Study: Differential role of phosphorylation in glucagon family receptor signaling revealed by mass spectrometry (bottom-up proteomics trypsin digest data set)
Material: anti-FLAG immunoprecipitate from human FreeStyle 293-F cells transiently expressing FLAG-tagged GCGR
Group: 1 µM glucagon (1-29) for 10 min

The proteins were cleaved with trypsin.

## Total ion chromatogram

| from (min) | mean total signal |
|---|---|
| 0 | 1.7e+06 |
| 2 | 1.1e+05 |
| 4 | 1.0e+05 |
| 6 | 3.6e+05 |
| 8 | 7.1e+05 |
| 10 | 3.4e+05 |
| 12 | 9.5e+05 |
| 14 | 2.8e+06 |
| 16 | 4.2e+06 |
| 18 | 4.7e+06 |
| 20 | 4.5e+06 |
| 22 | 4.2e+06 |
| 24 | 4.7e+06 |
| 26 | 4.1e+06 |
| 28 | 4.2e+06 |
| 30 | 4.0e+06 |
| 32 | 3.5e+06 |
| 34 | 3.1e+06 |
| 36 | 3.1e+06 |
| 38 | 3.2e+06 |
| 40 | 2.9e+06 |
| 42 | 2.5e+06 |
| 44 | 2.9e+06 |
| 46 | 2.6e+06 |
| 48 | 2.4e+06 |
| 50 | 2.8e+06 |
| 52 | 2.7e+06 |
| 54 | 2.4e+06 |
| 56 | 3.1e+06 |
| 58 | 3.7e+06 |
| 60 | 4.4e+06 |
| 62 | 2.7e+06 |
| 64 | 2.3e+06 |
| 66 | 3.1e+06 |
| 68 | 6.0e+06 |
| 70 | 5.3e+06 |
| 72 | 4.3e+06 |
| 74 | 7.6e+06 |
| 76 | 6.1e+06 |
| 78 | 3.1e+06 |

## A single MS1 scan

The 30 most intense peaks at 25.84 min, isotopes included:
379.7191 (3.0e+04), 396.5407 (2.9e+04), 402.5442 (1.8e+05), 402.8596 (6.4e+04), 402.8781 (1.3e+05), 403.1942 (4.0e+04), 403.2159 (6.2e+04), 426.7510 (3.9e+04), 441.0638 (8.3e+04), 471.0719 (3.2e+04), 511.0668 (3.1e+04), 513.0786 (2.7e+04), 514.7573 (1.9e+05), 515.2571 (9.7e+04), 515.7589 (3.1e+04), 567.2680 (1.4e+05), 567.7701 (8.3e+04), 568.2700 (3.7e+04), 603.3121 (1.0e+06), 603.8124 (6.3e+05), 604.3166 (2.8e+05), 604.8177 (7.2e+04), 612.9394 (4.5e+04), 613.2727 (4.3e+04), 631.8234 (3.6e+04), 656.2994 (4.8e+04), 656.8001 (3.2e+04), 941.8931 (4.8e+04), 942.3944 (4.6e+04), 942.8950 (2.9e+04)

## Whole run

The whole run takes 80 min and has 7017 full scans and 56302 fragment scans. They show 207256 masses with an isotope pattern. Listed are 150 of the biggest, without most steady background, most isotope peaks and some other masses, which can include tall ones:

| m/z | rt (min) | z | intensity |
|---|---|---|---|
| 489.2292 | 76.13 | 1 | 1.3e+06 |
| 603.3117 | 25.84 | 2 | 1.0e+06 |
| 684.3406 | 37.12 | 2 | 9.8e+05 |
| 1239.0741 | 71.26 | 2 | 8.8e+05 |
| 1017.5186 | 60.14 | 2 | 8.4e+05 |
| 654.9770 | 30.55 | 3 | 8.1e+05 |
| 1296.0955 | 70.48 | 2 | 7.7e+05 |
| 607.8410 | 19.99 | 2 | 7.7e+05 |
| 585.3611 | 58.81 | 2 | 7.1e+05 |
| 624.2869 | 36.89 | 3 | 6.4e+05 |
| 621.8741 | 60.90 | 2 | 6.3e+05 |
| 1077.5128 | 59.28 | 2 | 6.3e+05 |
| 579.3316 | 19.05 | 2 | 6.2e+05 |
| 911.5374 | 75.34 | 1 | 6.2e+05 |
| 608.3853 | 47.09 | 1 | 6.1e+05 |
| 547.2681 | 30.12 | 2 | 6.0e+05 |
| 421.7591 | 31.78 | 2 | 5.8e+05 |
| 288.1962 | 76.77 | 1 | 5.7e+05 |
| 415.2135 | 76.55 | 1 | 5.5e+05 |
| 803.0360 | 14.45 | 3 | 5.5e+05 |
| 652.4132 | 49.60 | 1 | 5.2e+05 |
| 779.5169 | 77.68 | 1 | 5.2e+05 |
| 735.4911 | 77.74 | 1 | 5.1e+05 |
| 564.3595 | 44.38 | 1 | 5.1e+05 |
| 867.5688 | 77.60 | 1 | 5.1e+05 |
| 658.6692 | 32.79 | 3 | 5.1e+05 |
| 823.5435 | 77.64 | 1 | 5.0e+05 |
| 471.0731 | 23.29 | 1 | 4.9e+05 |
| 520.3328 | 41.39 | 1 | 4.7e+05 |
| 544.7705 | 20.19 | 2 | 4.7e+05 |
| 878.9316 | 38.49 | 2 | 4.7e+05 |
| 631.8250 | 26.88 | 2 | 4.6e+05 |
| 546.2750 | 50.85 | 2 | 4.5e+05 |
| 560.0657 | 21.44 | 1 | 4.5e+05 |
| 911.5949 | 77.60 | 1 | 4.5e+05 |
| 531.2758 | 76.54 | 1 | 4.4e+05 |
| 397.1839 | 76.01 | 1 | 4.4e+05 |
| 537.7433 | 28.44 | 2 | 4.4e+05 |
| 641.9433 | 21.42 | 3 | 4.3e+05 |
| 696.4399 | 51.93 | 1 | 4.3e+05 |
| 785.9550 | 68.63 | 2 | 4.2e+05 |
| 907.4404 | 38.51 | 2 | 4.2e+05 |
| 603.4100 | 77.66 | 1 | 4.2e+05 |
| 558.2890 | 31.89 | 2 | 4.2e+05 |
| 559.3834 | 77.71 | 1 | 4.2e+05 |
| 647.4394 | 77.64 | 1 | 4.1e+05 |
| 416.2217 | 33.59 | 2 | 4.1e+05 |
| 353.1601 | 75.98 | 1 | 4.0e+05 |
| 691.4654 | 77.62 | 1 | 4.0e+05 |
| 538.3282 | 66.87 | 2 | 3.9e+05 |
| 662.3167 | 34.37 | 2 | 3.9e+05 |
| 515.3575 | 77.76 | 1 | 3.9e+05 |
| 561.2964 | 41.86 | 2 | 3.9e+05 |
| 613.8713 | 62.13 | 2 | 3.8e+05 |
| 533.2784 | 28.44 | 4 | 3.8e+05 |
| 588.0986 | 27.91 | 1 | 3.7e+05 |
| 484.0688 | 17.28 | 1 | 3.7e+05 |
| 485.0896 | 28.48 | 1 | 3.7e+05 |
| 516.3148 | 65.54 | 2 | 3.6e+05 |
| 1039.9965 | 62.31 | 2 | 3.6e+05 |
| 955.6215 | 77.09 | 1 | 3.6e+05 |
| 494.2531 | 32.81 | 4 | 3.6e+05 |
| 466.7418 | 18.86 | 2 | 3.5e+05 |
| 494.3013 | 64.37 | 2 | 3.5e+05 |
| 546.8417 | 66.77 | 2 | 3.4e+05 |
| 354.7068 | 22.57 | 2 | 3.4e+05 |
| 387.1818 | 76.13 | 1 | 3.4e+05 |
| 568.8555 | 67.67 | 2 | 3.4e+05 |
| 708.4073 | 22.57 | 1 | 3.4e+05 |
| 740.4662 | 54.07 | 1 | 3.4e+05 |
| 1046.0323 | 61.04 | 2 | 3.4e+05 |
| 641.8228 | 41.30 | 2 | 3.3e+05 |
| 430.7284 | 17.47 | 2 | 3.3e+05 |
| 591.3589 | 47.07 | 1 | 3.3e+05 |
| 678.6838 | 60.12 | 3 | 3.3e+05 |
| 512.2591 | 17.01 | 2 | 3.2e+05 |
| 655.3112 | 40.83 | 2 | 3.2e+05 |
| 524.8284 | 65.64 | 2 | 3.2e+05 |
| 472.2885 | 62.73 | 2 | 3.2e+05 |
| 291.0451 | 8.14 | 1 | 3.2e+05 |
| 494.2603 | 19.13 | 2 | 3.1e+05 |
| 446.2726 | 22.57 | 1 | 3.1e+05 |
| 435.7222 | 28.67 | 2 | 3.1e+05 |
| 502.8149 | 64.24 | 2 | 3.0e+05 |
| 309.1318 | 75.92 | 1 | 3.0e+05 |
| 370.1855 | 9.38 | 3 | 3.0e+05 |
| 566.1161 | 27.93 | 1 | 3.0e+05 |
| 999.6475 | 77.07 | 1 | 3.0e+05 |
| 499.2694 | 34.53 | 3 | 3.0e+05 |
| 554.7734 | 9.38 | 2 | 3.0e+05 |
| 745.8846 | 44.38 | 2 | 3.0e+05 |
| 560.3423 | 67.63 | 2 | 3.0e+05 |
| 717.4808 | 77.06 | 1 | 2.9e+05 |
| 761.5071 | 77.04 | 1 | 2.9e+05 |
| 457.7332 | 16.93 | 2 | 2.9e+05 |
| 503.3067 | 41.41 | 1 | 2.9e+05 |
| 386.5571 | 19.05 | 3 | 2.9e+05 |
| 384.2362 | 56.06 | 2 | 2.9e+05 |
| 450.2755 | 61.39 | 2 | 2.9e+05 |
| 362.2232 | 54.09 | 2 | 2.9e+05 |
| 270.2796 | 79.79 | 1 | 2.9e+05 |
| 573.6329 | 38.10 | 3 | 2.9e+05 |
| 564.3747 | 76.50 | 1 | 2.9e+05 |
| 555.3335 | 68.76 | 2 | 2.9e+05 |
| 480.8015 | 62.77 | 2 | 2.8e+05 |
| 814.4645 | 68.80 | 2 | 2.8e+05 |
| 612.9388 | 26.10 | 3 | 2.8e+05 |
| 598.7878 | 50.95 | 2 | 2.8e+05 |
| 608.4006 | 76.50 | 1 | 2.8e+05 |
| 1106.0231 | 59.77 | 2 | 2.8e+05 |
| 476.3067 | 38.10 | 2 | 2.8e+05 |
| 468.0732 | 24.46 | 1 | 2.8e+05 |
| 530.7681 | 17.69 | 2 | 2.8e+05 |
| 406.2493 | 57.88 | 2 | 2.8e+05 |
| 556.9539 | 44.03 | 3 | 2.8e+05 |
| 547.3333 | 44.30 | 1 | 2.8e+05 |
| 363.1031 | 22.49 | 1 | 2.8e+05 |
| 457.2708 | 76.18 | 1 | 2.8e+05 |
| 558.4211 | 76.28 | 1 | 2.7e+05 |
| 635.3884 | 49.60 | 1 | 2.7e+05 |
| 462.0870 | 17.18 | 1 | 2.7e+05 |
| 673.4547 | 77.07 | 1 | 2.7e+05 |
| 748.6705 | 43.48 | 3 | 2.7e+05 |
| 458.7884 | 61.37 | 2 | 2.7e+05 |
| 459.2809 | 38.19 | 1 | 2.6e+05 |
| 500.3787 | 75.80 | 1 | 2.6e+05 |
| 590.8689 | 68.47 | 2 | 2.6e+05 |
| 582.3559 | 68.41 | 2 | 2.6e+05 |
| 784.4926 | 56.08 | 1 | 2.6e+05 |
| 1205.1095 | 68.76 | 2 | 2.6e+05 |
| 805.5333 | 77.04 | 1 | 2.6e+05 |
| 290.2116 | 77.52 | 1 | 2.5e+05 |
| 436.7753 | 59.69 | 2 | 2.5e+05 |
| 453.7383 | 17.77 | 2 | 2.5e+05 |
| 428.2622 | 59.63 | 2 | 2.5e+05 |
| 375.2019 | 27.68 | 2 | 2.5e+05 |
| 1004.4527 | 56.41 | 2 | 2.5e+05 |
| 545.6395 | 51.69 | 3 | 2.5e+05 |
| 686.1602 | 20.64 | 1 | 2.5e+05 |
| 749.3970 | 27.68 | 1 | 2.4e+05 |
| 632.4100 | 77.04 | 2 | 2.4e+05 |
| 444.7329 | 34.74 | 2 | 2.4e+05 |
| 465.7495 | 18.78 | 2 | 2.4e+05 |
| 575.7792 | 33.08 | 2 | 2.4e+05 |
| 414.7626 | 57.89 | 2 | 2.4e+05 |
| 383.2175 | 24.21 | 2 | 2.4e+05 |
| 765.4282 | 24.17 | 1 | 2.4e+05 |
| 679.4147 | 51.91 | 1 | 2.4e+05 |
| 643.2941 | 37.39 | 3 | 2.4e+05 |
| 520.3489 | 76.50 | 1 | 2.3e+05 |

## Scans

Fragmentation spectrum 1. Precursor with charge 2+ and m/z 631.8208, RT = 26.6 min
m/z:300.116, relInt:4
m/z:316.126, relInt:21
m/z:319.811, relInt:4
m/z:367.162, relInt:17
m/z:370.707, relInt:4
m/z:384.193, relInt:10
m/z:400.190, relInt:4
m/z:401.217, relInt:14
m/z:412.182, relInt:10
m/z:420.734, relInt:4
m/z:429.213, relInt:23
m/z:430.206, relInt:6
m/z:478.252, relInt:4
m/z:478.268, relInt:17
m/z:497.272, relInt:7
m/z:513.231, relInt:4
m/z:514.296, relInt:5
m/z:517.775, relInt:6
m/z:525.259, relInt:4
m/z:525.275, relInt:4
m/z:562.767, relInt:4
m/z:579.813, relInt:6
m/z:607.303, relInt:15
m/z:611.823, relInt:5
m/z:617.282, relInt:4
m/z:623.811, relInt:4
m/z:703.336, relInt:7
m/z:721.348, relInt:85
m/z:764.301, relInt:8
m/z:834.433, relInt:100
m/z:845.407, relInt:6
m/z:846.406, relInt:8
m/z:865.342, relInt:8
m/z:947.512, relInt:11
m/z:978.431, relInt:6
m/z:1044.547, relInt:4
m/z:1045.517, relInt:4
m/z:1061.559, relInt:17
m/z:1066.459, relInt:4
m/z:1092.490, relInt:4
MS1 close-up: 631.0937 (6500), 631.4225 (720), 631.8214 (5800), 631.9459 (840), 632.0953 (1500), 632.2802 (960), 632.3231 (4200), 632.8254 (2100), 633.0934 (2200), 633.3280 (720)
Sequence: SNNIINETTTR (confidence 99%)
From: Structural maintenance of chromosomes protein 4 (SMC4, Q9NTJ3)
Peak identities:
316.126: b3
401.217: a4
412.182: b4-NH3
429.213: b4
478.268: y4
525.259: b5-NH3
607.303: y5
703.336: y6-H2O
721.348: y6
834.433: y7
947.512: y8
1044.547: y9-NH3
1061.559: y9

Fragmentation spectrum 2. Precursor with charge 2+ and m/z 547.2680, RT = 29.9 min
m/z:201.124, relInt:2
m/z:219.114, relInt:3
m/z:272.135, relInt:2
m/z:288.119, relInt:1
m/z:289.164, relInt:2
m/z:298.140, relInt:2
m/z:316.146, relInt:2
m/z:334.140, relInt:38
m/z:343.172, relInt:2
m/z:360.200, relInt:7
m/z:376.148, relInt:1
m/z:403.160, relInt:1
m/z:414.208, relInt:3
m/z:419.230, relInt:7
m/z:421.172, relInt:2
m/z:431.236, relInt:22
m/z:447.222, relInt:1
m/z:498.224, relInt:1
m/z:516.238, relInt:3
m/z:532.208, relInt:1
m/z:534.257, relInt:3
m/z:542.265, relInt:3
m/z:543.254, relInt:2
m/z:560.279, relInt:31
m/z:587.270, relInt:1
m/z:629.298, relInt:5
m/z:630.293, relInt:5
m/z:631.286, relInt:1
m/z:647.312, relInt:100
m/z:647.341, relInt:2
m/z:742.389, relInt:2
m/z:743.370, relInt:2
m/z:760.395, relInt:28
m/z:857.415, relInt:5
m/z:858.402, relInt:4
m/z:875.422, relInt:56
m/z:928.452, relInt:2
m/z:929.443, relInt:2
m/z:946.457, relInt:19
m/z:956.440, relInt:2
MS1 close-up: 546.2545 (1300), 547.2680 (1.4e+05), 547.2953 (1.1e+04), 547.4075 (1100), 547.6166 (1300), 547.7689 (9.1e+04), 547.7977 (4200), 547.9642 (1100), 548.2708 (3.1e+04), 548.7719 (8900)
Sequence: FADLSEAANR (confidence 99%)
From: Vimentin (VIM, P08670)
Peak identities:
201.124: internal LS
219.114: b2
272.135: y2-NH3
288.119: internal SEA
289.164: y2
334.140: b3
343.172: y3-NH3
360.200: y3
414.208: y4-NH3
419.230: a4
431.236: y4
447.222: b4
534.257: b5
542.265: y5-H2O
543.254: y5-NH3
560.279: y5
629.298: y6-H2O
647.312: y6
742.389: y7-H2O
743.370: y7-NH3
760.395: y7
857.415: y8-H2O
858.402: y8-NH3
875.422: y8
928.452: y9-H2O
946.457: y9

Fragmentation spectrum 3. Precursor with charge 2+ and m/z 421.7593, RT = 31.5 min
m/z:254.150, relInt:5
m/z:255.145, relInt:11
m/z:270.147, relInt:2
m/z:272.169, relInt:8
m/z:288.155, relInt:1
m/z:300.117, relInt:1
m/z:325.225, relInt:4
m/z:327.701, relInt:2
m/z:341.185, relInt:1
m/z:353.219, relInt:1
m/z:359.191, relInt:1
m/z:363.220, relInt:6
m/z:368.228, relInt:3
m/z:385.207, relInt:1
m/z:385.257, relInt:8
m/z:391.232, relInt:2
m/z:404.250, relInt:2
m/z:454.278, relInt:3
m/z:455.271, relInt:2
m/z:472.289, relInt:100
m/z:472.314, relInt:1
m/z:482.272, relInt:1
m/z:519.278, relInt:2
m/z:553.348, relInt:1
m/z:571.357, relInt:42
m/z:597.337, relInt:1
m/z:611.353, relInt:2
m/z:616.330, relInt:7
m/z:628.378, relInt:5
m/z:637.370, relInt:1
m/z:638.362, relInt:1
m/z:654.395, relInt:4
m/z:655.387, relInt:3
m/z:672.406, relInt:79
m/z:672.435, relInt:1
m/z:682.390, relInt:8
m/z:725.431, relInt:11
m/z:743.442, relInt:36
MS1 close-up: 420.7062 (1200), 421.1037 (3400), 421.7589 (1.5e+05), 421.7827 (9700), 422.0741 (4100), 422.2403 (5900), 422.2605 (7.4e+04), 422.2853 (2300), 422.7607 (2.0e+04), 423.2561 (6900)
Sequence: VATVSLPR (confidence 99%)
From: Trypsin (P00761, Sus scrofa), a common contaminant
Peak identities:
254.150: b3-H2O
255.145: y2-NH3
270.147: internal TVS-H2O
272.169: y2
288.155: internal TVS
327.701: y6-H2O 2+
353.219: b4-H2O
359.191: internal ATVS
363.220: y7-H2O 2+
368.228: y3-NH3
385.257: y3
454.278: y4-H2O
472.289: y4
553.348: y5-H2O
571.357: y5
654.395: y6-H2O
672.406: y6
725.431: y7-H2O
743.442: y7

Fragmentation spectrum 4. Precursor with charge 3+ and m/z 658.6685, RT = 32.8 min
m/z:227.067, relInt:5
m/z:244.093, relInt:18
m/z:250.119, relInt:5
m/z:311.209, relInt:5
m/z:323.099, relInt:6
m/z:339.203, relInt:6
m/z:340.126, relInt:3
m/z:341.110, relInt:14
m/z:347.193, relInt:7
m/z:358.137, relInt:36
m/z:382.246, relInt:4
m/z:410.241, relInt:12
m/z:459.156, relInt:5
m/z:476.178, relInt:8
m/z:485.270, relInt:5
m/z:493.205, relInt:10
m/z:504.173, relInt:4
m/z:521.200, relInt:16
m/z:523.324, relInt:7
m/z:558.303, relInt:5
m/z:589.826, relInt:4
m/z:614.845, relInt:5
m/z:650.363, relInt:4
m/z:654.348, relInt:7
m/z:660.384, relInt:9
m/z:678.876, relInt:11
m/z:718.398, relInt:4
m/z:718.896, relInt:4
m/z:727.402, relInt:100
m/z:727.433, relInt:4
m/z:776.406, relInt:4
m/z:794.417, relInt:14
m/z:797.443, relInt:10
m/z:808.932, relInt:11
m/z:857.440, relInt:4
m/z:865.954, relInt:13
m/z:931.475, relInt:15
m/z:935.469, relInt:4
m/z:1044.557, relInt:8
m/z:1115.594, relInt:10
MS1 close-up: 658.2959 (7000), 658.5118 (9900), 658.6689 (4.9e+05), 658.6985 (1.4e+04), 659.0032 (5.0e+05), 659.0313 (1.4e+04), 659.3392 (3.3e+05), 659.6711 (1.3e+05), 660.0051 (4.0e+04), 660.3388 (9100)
Sequence: DQNYPGAIAIHHPNVAEK (confidence 99%)
From: Protease 1 (P15636, Achromobacter lyticus), a common contaminant
Peak identities:
227.067: b2-NH3
244.093: b2
339.203: internal PGAI
340.126: b3-H2O
341.110: b3-NH3
347.193: y3
358.137: b3
410.241: internal PGAIA
493.205: a4
504.173: b4-NH3
521.200: b4
523.324: internal PGAIAI
558.303: y10 2+
614.845: y11 2+
650.363: y12 2+
678.876: y13 2+
718.398: y14-H2O 2+
718.896: y14-H2O 2+ M+1
727.402: y14 2+
776.406: y7-H2O
794.417: y7
808.932: y15 2+
857.440: y16-NH3 2+
865.954: y16 2+
931.475: y8
1044.557: y9
1115.594: y10

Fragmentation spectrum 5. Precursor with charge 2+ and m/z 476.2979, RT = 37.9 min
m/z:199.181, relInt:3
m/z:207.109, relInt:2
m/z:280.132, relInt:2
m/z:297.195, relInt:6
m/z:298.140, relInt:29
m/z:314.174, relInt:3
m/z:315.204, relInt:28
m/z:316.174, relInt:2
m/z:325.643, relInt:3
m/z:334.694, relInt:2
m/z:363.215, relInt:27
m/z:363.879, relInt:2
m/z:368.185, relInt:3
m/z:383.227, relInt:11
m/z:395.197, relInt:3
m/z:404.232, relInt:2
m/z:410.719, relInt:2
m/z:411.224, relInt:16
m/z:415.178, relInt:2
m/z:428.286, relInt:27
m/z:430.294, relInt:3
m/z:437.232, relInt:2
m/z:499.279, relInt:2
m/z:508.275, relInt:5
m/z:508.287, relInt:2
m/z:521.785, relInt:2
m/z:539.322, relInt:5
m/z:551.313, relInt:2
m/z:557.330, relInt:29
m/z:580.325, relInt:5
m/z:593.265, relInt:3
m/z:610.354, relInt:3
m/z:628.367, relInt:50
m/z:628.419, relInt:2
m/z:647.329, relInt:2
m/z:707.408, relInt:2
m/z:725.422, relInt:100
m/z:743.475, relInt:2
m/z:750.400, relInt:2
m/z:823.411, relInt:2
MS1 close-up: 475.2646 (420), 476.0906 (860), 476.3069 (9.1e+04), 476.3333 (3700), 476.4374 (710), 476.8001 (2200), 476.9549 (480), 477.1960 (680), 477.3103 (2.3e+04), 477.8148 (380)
Sequence: LLPAELPAK (confidence 99%)
From: DNA-dependent protein kinase catalytic subunit (PRKDC, P78527)
Peak identities:
199.181: a2
280.132: internal PAE-H2O
297.195: y3-H2O
298.140: internal PAE
314.174: internal AEL
315.204: y3
363.215: y7 2+
411.224: internal LPAE
428.286: y4
508.275: internal PAELP
539.322: y5-H2O
557.330: y5
610.354: y6-H2O
628.367: y6
707.408: y7-H2O
725.422: y7

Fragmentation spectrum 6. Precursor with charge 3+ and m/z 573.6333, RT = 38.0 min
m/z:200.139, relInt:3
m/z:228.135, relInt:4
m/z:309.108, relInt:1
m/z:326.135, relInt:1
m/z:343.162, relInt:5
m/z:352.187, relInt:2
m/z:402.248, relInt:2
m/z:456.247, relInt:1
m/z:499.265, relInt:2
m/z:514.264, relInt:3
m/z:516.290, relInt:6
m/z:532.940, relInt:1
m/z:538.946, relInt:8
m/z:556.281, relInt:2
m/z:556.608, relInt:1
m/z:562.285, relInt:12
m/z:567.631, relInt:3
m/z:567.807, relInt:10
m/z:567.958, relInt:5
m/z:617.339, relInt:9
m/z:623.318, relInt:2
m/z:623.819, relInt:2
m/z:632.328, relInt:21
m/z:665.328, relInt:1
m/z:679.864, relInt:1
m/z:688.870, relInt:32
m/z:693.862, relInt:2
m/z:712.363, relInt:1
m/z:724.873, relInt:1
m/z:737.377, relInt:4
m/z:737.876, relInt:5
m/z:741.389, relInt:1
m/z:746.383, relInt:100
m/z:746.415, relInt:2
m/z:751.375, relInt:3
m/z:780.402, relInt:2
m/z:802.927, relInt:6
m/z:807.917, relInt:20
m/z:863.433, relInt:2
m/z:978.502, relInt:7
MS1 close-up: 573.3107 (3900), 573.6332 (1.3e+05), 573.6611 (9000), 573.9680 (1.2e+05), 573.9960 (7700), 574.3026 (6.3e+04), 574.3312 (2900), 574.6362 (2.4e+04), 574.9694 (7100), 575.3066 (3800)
Sequence: NLDIERPTYTNLNR (confidence 99%)
From: Tubulin alpha-1A chain (TUBA1A, Q71U36) (or a close relative)
Peak identities:
200.139: a2
228.135: b2
326.135: b3-NH3
343.162: b3
402.248: y3
456.247: b4
499.265: y4-NH3
514.264: internal DIER
516.290: y4
567.631: prec-H2O 3+
567.807: y9 2+
567.958: prec-NH3 3+
617.339: y5
623.318: y10-H2O 2+
623.819: y10-NH3 2+
632.328: y10 2+
679.864: y11-H2O 2+
688.870: y11 2+
737.377: y12-H2O 2+
737.876: y12-NH3 2+
741.389: b6
746.383: y12 2+
780.402: y6
802.927: y13 2+
863.433: y7-H2O
978.502: y8

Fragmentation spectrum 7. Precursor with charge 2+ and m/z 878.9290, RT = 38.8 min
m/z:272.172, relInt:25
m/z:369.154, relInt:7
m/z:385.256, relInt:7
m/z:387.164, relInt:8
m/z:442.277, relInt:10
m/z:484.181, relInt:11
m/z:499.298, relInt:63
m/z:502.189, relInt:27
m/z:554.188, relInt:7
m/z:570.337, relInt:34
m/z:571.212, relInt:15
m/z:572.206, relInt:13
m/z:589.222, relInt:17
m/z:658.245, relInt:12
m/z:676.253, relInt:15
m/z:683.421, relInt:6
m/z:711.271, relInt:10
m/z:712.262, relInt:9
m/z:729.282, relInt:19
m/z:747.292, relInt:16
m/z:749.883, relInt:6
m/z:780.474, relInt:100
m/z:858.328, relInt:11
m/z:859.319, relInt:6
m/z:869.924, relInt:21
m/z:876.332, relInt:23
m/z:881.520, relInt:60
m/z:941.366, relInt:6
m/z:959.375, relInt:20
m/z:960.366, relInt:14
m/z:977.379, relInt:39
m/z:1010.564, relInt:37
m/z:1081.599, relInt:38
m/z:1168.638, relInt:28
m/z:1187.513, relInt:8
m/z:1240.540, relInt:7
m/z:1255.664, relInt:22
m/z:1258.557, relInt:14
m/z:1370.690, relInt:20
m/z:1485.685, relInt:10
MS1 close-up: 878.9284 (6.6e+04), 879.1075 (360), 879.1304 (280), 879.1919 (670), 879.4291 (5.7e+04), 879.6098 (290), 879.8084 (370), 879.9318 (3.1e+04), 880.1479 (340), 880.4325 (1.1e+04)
Sequence: GGGSQDSSAETPLAGGLPR (confidence 99%)
From: Glucagon receptor (GCGR, P47871)
Peak identities:
272.172: y2
369.154: b5-H2O
385.256: y3
387.164: b5
442.277: y4
484.181: b6-H2O
499.298: y5
502.189: b6
570.337: y6
571.212: b7-H2O
589.222: b7
658.245: b8-H2O
676.253: b8
683.421: y7
729.282: b9-H2O
747.292: b9
749.883: y15 2+
780.474: y8
858.328: b10-H2O
869.924: prec-H2O 2+
876.332: b10
881.520: y9
959.375: b11-H2O
977.379: b11
1010.564: y10
1081.599: y11
1168.638: y12
1187.513: b13
1240.540: b14-H2O
1255.664: y13
1258.557: b14
1370.690: y14
1485.685: b17

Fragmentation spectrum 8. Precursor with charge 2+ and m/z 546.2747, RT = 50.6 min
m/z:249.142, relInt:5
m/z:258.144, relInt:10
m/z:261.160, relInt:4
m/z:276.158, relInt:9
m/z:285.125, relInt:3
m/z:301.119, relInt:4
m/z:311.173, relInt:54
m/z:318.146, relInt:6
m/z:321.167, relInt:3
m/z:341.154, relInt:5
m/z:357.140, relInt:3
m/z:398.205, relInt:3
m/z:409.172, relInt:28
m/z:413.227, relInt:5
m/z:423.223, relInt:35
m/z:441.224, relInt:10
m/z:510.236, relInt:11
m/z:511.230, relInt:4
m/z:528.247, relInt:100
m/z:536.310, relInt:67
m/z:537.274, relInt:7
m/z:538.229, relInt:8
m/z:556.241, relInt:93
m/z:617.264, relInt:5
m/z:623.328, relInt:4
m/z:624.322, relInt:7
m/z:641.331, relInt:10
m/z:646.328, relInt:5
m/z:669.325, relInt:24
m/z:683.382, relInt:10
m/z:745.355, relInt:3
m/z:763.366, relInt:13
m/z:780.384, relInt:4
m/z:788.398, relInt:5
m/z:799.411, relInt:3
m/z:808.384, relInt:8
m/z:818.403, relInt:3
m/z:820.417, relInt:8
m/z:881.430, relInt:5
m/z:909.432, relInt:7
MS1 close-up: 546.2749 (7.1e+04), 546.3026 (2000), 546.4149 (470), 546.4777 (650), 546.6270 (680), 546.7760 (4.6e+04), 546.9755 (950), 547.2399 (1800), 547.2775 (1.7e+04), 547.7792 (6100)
Sequence: SPEQNLFEK (confidence 70%)
From: Pannexin-2 (PANX2, Q96RD6), if the peptide is right
Peak identities:
258.144: y2-H2O
261.160: internal LF
276.158: y2
423.223: y3
528.247: a5
536.310: y4
537.274: prec-H2O 2+
538.229: b5-H2O
556.241: b5
641.331: a6
669.325: b6

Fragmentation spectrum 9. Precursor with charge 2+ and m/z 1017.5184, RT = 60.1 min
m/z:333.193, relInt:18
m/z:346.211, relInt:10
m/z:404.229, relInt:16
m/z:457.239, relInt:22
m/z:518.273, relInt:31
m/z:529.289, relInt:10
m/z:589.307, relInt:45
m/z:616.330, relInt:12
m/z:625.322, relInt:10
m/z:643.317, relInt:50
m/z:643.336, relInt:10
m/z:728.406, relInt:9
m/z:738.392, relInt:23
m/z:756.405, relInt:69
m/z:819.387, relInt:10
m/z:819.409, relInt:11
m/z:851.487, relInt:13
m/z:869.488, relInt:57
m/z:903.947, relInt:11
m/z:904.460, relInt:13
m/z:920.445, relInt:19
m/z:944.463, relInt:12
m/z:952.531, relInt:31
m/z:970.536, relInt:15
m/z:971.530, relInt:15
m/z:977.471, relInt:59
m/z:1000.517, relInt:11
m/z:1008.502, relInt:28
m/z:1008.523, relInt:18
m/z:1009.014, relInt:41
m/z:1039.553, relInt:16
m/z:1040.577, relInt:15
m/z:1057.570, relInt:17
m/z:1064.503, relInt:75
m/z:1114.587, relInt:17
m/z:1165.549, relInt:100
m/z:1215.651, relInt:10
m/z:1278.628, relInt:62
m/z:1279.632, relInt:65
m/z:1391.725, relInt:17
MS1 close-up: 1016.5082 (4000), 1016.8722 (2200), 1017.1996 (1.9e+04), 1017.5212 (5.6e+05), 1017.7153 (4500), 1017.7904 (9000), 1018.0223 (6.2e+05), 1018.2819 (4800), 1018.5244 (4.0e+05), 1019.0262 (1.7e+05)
Sequence: INTQWLLTSGTTEANAWK (confidence 99%)
From: Streptavidin (P22629, Streptomyces avidinii), a common contaminant
Peak identities:
333.193: y2
404.229: y3
457.239: b4
518.273: y4
589.307: y5
643.317: b5
728.406: a6
738.392: b6-H2O
756.405: b6
819.409: y7
851.487: b7-H2O
869.488: b7
903.947: y16 2+
920.445: y8
952.531: b8-H2O
970.536: b8
977.471: y9
1008.523: prec-H2O 2+
1009.014: prec-NH3 2+
1039.553: b9-H2O
1057.570: b9
1064.503: y10
1114.587: b10
1165.549: y11
1215.651: b11
1278.628: y12
1279.632: y12 M+1
1391.725: y13

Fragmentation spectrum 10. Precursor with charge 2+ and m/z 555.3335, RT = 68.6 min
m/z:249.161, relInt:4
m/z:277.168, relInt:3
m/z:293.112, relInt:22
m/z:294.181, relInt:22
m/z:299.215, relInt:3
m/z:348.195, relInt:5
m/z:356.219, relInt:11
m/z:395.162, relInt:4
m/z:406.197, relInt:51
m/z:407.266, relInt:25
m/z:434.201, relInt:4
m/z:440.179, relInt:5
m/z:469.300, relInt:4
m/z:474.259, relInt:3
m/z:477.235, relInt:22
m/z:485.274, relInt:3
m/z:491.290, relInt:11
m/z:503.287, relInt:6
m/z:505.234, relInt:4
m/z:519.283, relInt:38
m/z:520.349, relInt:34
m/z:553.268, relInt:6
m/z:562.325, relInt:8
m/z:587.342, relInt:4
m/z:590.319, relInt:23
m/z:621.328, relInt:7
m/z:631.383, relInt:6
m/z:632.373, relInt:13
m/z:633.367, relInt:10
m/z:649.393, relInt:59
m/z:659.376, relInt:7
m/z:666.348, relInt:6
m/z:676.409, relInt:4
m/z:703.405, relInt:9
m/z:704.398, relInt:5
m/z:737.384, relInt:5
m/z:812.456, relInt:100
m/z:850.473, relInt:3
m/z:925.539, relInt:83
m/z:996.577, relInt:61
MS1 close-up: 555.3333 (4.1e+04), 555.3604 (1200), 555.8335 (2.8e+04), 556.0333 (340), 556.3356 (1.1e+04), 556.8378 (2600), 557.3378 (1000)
Sequence: IAIYELLFK (confidence 99%)
From: Small ribosomal subunit protein eS10 (RPS10, P46783)
Peak identities:
293.112: internal YE
294.181: y2
356.219: internal ELL
406.197: internal IYE
407.266: y3
477.235: internal AIYE
503.287: internal ELLF
519.283: internal IYEL
520.349: y4
562.325: a5
590.319: b5
631.383: y5-H2O
649.393: y5
703.405: b6
812.456: y6
925.539: y7
996.577: y8

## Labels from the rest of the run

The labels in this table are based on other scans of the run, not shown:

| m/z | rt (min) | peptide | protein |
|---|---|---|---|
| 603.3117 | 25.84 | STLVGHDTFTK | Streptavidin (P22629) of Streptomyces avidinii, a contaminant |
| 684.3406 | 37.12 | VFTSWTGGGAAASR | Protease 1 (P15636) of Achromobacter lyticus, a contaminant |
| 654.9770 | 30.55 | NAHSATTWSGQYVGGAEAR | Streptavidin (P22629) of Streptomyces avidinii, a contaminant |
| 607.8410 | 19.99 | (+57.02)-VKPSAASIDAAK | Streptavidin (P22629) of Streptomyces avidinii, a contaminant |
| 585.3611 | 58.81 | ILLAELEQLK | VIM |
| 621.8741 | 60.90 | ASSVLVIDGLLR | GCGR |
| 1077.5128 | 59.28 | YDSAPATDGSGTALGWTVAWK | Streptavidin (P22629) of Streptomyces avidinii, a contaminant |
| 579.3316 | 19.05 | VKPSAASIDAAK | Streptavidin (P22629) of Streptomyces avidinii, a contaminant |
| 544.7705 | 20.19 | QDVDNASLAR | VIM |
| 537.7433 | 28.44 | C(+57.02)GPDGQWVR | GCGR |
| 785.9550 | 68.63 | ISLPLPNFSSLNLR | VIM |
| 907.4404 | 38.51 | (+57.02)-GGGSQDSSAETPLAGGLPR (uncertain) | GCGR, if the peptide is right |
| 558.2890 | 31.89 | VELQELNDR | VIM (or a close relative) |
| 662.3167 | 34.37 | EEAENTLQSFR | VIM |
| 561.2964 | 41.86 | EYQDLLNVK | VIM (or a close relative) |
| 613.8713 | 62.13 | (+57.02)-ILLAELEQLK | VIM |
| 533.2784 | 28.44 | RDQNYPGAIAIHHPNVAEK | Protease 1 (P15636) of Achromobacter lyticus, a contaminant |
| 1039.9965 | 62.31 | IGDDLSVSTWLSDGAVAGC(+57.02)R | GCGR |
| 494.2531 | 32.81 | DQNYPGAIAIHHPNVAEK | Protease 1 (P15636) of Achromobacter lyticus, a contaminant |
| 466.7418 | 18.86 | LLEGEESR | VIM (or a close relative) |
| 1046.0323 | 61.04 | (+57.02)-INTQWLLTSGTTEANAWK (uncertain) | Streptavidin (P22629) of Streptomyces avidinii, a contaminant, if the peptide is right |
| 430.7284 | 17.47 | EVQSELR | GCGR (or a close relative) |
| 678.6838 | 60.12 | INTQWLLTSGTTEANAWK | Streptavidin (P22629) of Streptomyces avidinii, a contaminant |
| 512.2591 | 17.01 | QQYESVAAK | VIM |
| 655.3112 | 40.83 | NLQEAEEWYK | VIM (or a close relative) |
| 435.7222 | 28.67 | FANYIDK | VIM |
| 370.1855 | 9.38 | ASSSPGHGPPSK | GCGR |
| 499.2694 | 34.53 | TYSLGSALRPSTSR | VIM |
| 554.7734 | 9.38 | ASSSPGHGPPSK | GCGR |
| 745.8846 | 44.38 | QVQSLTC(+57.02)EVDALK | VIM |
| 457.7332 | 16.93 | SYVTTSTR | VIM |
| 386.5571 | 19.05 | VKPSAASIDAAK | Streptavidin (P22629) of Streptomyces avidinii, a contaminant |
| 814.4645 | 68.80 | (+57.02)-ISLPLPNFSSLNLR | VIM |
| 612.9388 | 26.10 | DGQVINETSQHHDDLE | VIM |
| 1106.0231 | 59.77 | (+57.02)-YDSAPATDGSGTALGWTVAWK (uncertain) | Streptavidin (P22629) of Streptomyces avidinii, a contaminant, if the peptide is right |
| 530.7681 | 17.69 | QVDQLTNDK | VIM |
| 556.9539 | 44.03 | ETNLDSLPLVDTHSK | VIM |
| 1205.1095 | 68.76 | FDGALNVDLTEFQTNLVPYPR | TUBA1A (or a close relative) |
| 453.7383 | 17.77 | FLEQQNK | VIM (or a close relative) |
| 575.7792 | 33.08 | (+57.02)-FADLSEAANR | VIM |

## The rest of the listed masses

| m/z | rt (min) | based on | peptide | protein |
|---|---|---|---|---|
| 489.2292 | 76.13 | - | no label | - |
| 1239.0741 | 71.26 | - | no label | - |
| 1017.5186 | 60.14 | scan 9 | INTQWLLTSGTTEANAWK | Streptavidin (P22629) of Streptomyces avidinii, a contaminant |
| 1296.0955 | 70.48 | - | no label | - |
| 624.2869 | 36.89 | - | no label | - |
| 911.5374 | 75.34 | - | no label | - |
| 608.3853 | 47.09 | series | likely an ethoxylated polymer, in a series 44.026 Da apart in neutral mass | - |
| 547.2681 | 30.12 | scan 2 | FADLSEAANR | VIM |
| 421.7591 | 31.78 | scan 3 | VATVSLPR | Trypsin (P00761) of Sus scrofa, a contaminant |
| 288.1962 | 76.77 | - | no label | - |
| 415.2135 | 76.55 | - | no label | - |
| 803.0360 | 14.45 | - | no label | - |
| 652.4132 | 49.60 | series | likely an ethoxylated polymer, in a series 44.026 Da apart in neutral mass | - |
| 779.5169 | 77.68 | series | likely an ethoxylated polymer, in a series 44.026 Da apart in neutral mass | - |
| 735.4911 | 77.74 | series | likely an ethoxylated polymer, in a series 44.026 Da apart in neutral mass | - |
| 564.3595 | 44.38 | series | likely an ethoxylated polymer, in a series 44.026 Da apart in neutral mass | - |
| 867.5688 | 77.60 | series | likely an ethoxylated polymer, in a series 44.026 Da apart in neutral mass | - |
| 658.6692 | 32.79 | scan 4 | DQNYPGAIAIHHPNVAEK | Protease 1 (P15636) of Achromobacter lyticus, a contaminant |
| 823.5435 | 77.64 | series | likely an ethoxylated polymer, in a series 44.026 Da apart in neutral mass | - |
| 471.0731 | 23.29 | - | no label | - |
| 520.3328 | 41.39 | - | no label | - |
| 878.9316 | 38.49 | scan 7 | GGGSQDSSAETPLAGGLPR | GCGR |
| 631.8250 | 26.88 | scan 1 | SNNIINETTTR | SMC4 |
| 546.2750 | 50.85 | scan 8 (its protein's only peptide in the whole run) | SPEQNLFEK (uncertain) | PANX2, if the peptide is right (rests on one peptide) |
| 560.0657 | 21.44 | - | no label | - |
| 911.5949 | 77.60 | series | likely an ethoxylated polymer, in a series 44.026 Da apart in neutral mass | - |
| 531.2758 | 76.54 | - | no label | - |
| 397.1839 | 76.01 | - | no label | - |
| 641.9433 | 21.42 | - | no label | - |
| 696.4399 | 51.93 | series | likely an ethoxylated polymer, in a series 44.026 Da apart in neutral mass | - |
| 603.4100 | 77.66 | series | likely an ethoxylated polymer, in a series 44.026 Da apart in neutral mass | - |
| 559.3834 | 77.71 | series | likely an ethoxylated polymer, in a series 44.026 Da apart in neutral mass | - |
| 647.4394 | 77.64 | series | likely an ethoxylated polymer, in a series 44.026 Da apart in neutral mass | - |
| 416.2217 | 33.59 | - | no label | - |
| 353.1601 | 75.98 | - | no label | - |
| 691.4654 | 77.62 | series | likely an ethoxylated polymer, in a series 44.026 Da apart in neutral mass | - |
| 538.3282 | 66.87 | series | likely an ethoxylated polymer, in a series 44.026 Da apart in neutral mass | - |
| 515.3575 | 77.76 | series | likely an ethoxylated polymer, in a series 44.026 Da apart in neutral mass | - |
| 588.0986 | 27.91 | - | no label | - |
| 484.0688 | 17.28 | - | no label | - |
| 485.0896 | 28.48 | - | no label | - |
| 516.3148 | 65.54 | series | likely an ethoxylated polymer, in a series 44.026 Da apart in neutral mass | - |
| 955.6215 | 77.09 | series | likely an ethoxylated polymer, in a series 44.026 Da apart in neutral mass | - |
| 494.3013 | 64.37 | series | likely an ethoxylated polymer, in a series 44.026 Da apart in neutral mass | - |
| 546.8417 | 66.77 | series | likely an ethoxylated polymer, in a series 44.026 Da apart in neutral mass | - |
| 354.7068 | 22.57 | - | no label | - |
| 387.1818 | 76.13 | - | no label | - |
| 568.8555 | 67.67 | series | likely an ethoxylated polymer, in a series 44.026 Da apart in neutral mass | - |
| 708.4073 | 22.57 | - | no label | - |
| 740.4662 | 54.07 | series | likely an ethoxylated polymer, in a series 44.026 Da apart in neutral mass | - |
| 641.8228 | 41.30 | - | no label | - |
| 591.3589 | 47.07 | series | likely an ethoxylated polymer, in a series 44.026 Da apart in neutral mass | - |
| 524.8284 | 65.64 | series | likely an ethoxylated polymer, in a series 44.026 Da apart in neutral mass | - |
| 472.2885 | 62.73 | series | likely an ethoxylated polymer, in a series 44.026 Da apart in neutral mass | - |
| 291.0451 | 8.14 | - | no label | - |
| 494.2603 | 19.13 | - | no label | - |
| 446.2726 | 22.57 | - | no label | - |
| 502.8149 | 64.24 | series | likely an ethoxylated polymer, in a series 44.026 Da apart in neutral mass | - |
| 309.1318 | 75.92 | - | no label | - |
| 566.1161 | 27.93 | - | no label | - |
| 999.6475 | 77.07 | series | likely an ethoxylated polymer, in a series 44.026 Da apart in neutral mass | - |
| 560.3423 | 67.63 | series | likely an ethoxylated polymer, in a series 44.026 Da apart in neutral mass | - |
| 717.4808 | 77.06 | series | likely an ethoxylated polymer, in a series 44.026 Da apart in neutral mass | - |
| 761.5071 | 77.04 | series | likely an ethoxylated polymer, in a series 44.026 Da apart in neutral mass | - |
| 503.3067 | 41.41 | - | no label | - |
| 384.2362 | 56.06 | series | likely an ethoxylated polymer, in a series 44.026 Da apart in neutral mass | - |
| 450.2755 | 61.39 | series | likely an ethoxylated polymer, in a series 44.026 Da apart in neutral mass | - |
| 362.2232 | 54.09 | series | likely an ethoxylated polymer, in a series 44.026 Da apart in neutral mass | - |
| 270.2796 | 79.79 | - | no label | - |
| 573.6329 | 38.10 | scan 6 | NLDIERPTYTNLNR | TUBA1A (or a close relative) |
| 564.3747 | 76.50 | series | likely an ethoxylated polymer, in a series 44.026 Da apart in neutral mass | - |
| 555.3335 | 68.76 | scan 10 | IAIYELLFK | RPS10 |
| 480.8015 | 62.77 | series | likely an ethoxylated polymer, in a series 44.026 Da apart in neutral mass | - |
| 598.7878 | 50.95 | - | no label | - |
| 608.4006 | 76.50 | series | likely an ethoxylated polymer, in a series 44.026 Da apart in neutral mass | - |
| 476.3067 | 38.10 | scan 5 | LLPAELPAK | PRKDC |
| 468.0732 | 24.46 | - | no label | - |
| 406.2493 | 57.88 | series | likely an ethoxylated polymer, in a series 44.026 Da apart in neutral mass | - |
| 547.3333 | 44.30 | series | likely an ethoxylated polymer, in a series 44.026 Da apart in neutral mass | - |
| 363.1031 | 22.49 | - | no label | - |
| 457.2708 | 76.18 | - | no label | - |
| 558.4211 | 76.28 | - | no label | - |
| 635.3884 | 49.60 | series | likely an ethoxylated polymer, in a series 44.026 Da apart in neutral mass | - |
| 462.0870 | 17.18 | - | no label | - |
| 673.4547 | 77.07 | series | likely an ethoxylated polymer, in a series 44.026 Da apart in neutral mass | - |
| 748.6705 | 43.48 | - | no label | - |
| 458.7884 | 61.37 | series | likely an ethoxylated polymer, in a series 44.026 Da apart in neutral mass | - |
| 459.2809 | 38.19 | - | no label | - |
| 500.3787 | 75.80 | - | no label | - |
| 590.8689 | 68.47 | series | likely an ethoxylated polymer, in a series 44.026 Da apart in neutral mass | - |
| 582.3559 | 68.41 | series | likely an ethoxylated polymer, in a series 44.026 Da apart in neutral mass | - |
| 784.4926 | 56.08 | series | likely an ethoxylated polymer, in a series 44.026 Da apart in neutral mass | - |
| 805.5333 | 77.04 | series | likely an ethoxylated polymer, in a series 44.026 Da apart in neutral mass | - |
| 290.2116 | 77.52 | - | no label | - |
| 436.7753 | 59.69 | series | likely an ethoxylated polymer, in a series 44.026 Da apart in neutral mass | - |
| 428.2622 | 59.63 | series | likely an ethoxylated polymer, in a series 44.026 Da apart in neutral mass | - |
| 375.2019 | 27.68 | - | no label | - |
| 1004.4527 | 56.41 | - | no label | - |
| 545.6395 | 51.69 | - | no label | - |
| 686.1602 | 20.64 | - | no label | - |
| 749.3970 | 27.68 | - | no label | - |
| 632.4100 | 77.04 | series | likely an ethoxylated polymer, in a series 44.026 Da apart in neutral mass | - |
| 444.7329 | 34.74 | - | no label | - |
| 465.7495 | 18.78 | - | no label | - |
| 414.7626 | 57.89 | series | likely an ethoxylated polymer, in a series 44.026 Da apart in neutral mass | - |
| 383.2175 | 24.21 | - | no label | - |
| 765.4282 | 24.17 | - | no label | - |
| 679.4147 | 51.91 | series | likely an ethoxylated polymer, in a series 44.026 Da apart in neutral mass | - |
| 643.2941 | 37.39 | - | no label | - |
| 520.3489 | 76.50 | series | likely an ethoxylated polymer, in a series 44.026 Da apart in neutral mass | - |

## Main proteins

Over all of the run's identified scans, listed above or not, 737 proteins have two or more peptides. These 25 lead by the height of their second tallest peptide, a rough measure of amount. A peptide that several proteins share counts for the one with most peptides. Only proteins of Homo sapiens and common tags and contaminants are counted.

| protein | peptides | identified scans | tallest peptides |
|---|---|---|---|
| Streptavidin (P22629, Streptomyces avidinii), a common contaminant | 45 | 562 | 1.0e+06 8.4e+05 8.1e+05 |
| Vimentin (VIM, P08670) | 71 | 590 | 7.1e+05 6.0e+05 4.7e+05 |
| Protease 1 (P15636, Achromobacter lyticus), a common contaminant | 43 | 376 | 9.8e+05 5.5e+05 5.1e+05 |
| Glucagon receptor (GCGR, P47871) | 55 | 532 | 6.3e+05 4.7e+05 4.4e+05 |
| Tubulin alpha-1A chain (TUBA1A, Q71U36) (or a close relative) | 46 | 368 | 2.9e+05 2.6e+05 2.5e+05 |
| Tubulin beta chain (TUBB, P07437) | 57 | 406 | 2.2e+05 2.0e+05 1.5e+05 |
| Actin, cytoplasmic 2 (ACTG1, P63261) | 30 | 182 | 1.9e+05 1.7e+05 1.3e+05 |
| Small ribosomal subunit protein eS19 (RPS19, P39019) | 11 | 68 | 1.6e+05 1.5e+05 1.4e+05 |
| Heat shock 70 kDa protein 1A (HSPA1A, P0DMV8) | 52 | 288 | 1.4e+05 1.4e+05 1.2e+05 |
| Single-stranded DNA-binding protein, mitochondrial (SSBP1, Q04837) | 12 | 91 | 1.3e+05 1.2e+05 8.0e+04 |
| Tubulin alpha-1B chain (TUBA1B, P68363) (or a close relative) | 2 | 21 | 1.2e+05 1.2e+05 |
| Small ribosomal subunit protein eS10 (RPS10, P46783) | 19 | 156 | 2.9e+05 1.1e+05 6.5e+04 |
| Small ribosomal subunit protein uS13 (RPS18, P62269) | 12 | 74 | 1.3e+05 1.1e+05 7.4e+04 |
| Ubiquitin-ribosomal protein eL40 fusion protein (UBA52, P62987) | 8 | 46 | 1.0e+05 9.6e+04 7.5e+04 |
| Lipoamide acyltransferase component of branched-chain alpha-keto acid dehydrogenase complex, mitochondrial (DBT, P11182) | 26 | 155 | 8.4e+04 8.4e+04 7.9e+04 |
| ATP synthase F(1) complex subunit alpha, mitochondrial (ATP5F1A, P25705) | 32 | 134 | 7.9e+04 7.4e+04 7.3e+04 |
| ADP/ATP translocase 2 (SLC25A5, P05141) | 22 | 94 | 9.4e+04 7.2e+04 6.9e+04 |
| Small ribosomal subunit protein eS25 (RPS25, P62851) | 4 | 20 | 7.6e+04 7.2e+04 6.6e+04 |
| Elongation factor 1-alpha 1 (EEF1A1, P68104) (or a close relative) | 22 | 90 | 7.8e+04 6.9e+04 6.4e+04 |
| Myosin light polypeptide 6 (MYL6, P60660) | 6 | 55 | 9.8e+04 6.7e+04 5.1e+04 |
| Myosin regulatory light chain 12A (MYL12A, P19105) (or a close relative) | 11 | 125 | 8.2e+04 6.6e+04 4.8e+04 |
| Calmodulin-1 (CALM1, P0DP23) | 8 | 36 | 7.3e+04 6.6e+04 4.3e+04 |
| Keratin, type II cytoskeletal 1 (KRT1, P04264), a common contaminant | 48 | 168 | 1.3e+05 6.3e+04 5.6e+04 |
| DNA-dependent protein kinase catalytic subunit (PRKDC, P78527) | 163 | 394 | 2.8e+05 5.8e+04 2.7e+04 |
| Methylcrotonoyl-CoA carboxylase beta chain, mitochondrial (MCCC2, Q9HCC0) | 45 | 217 | 1.1e+05 5.8e+04 5.5e+04 |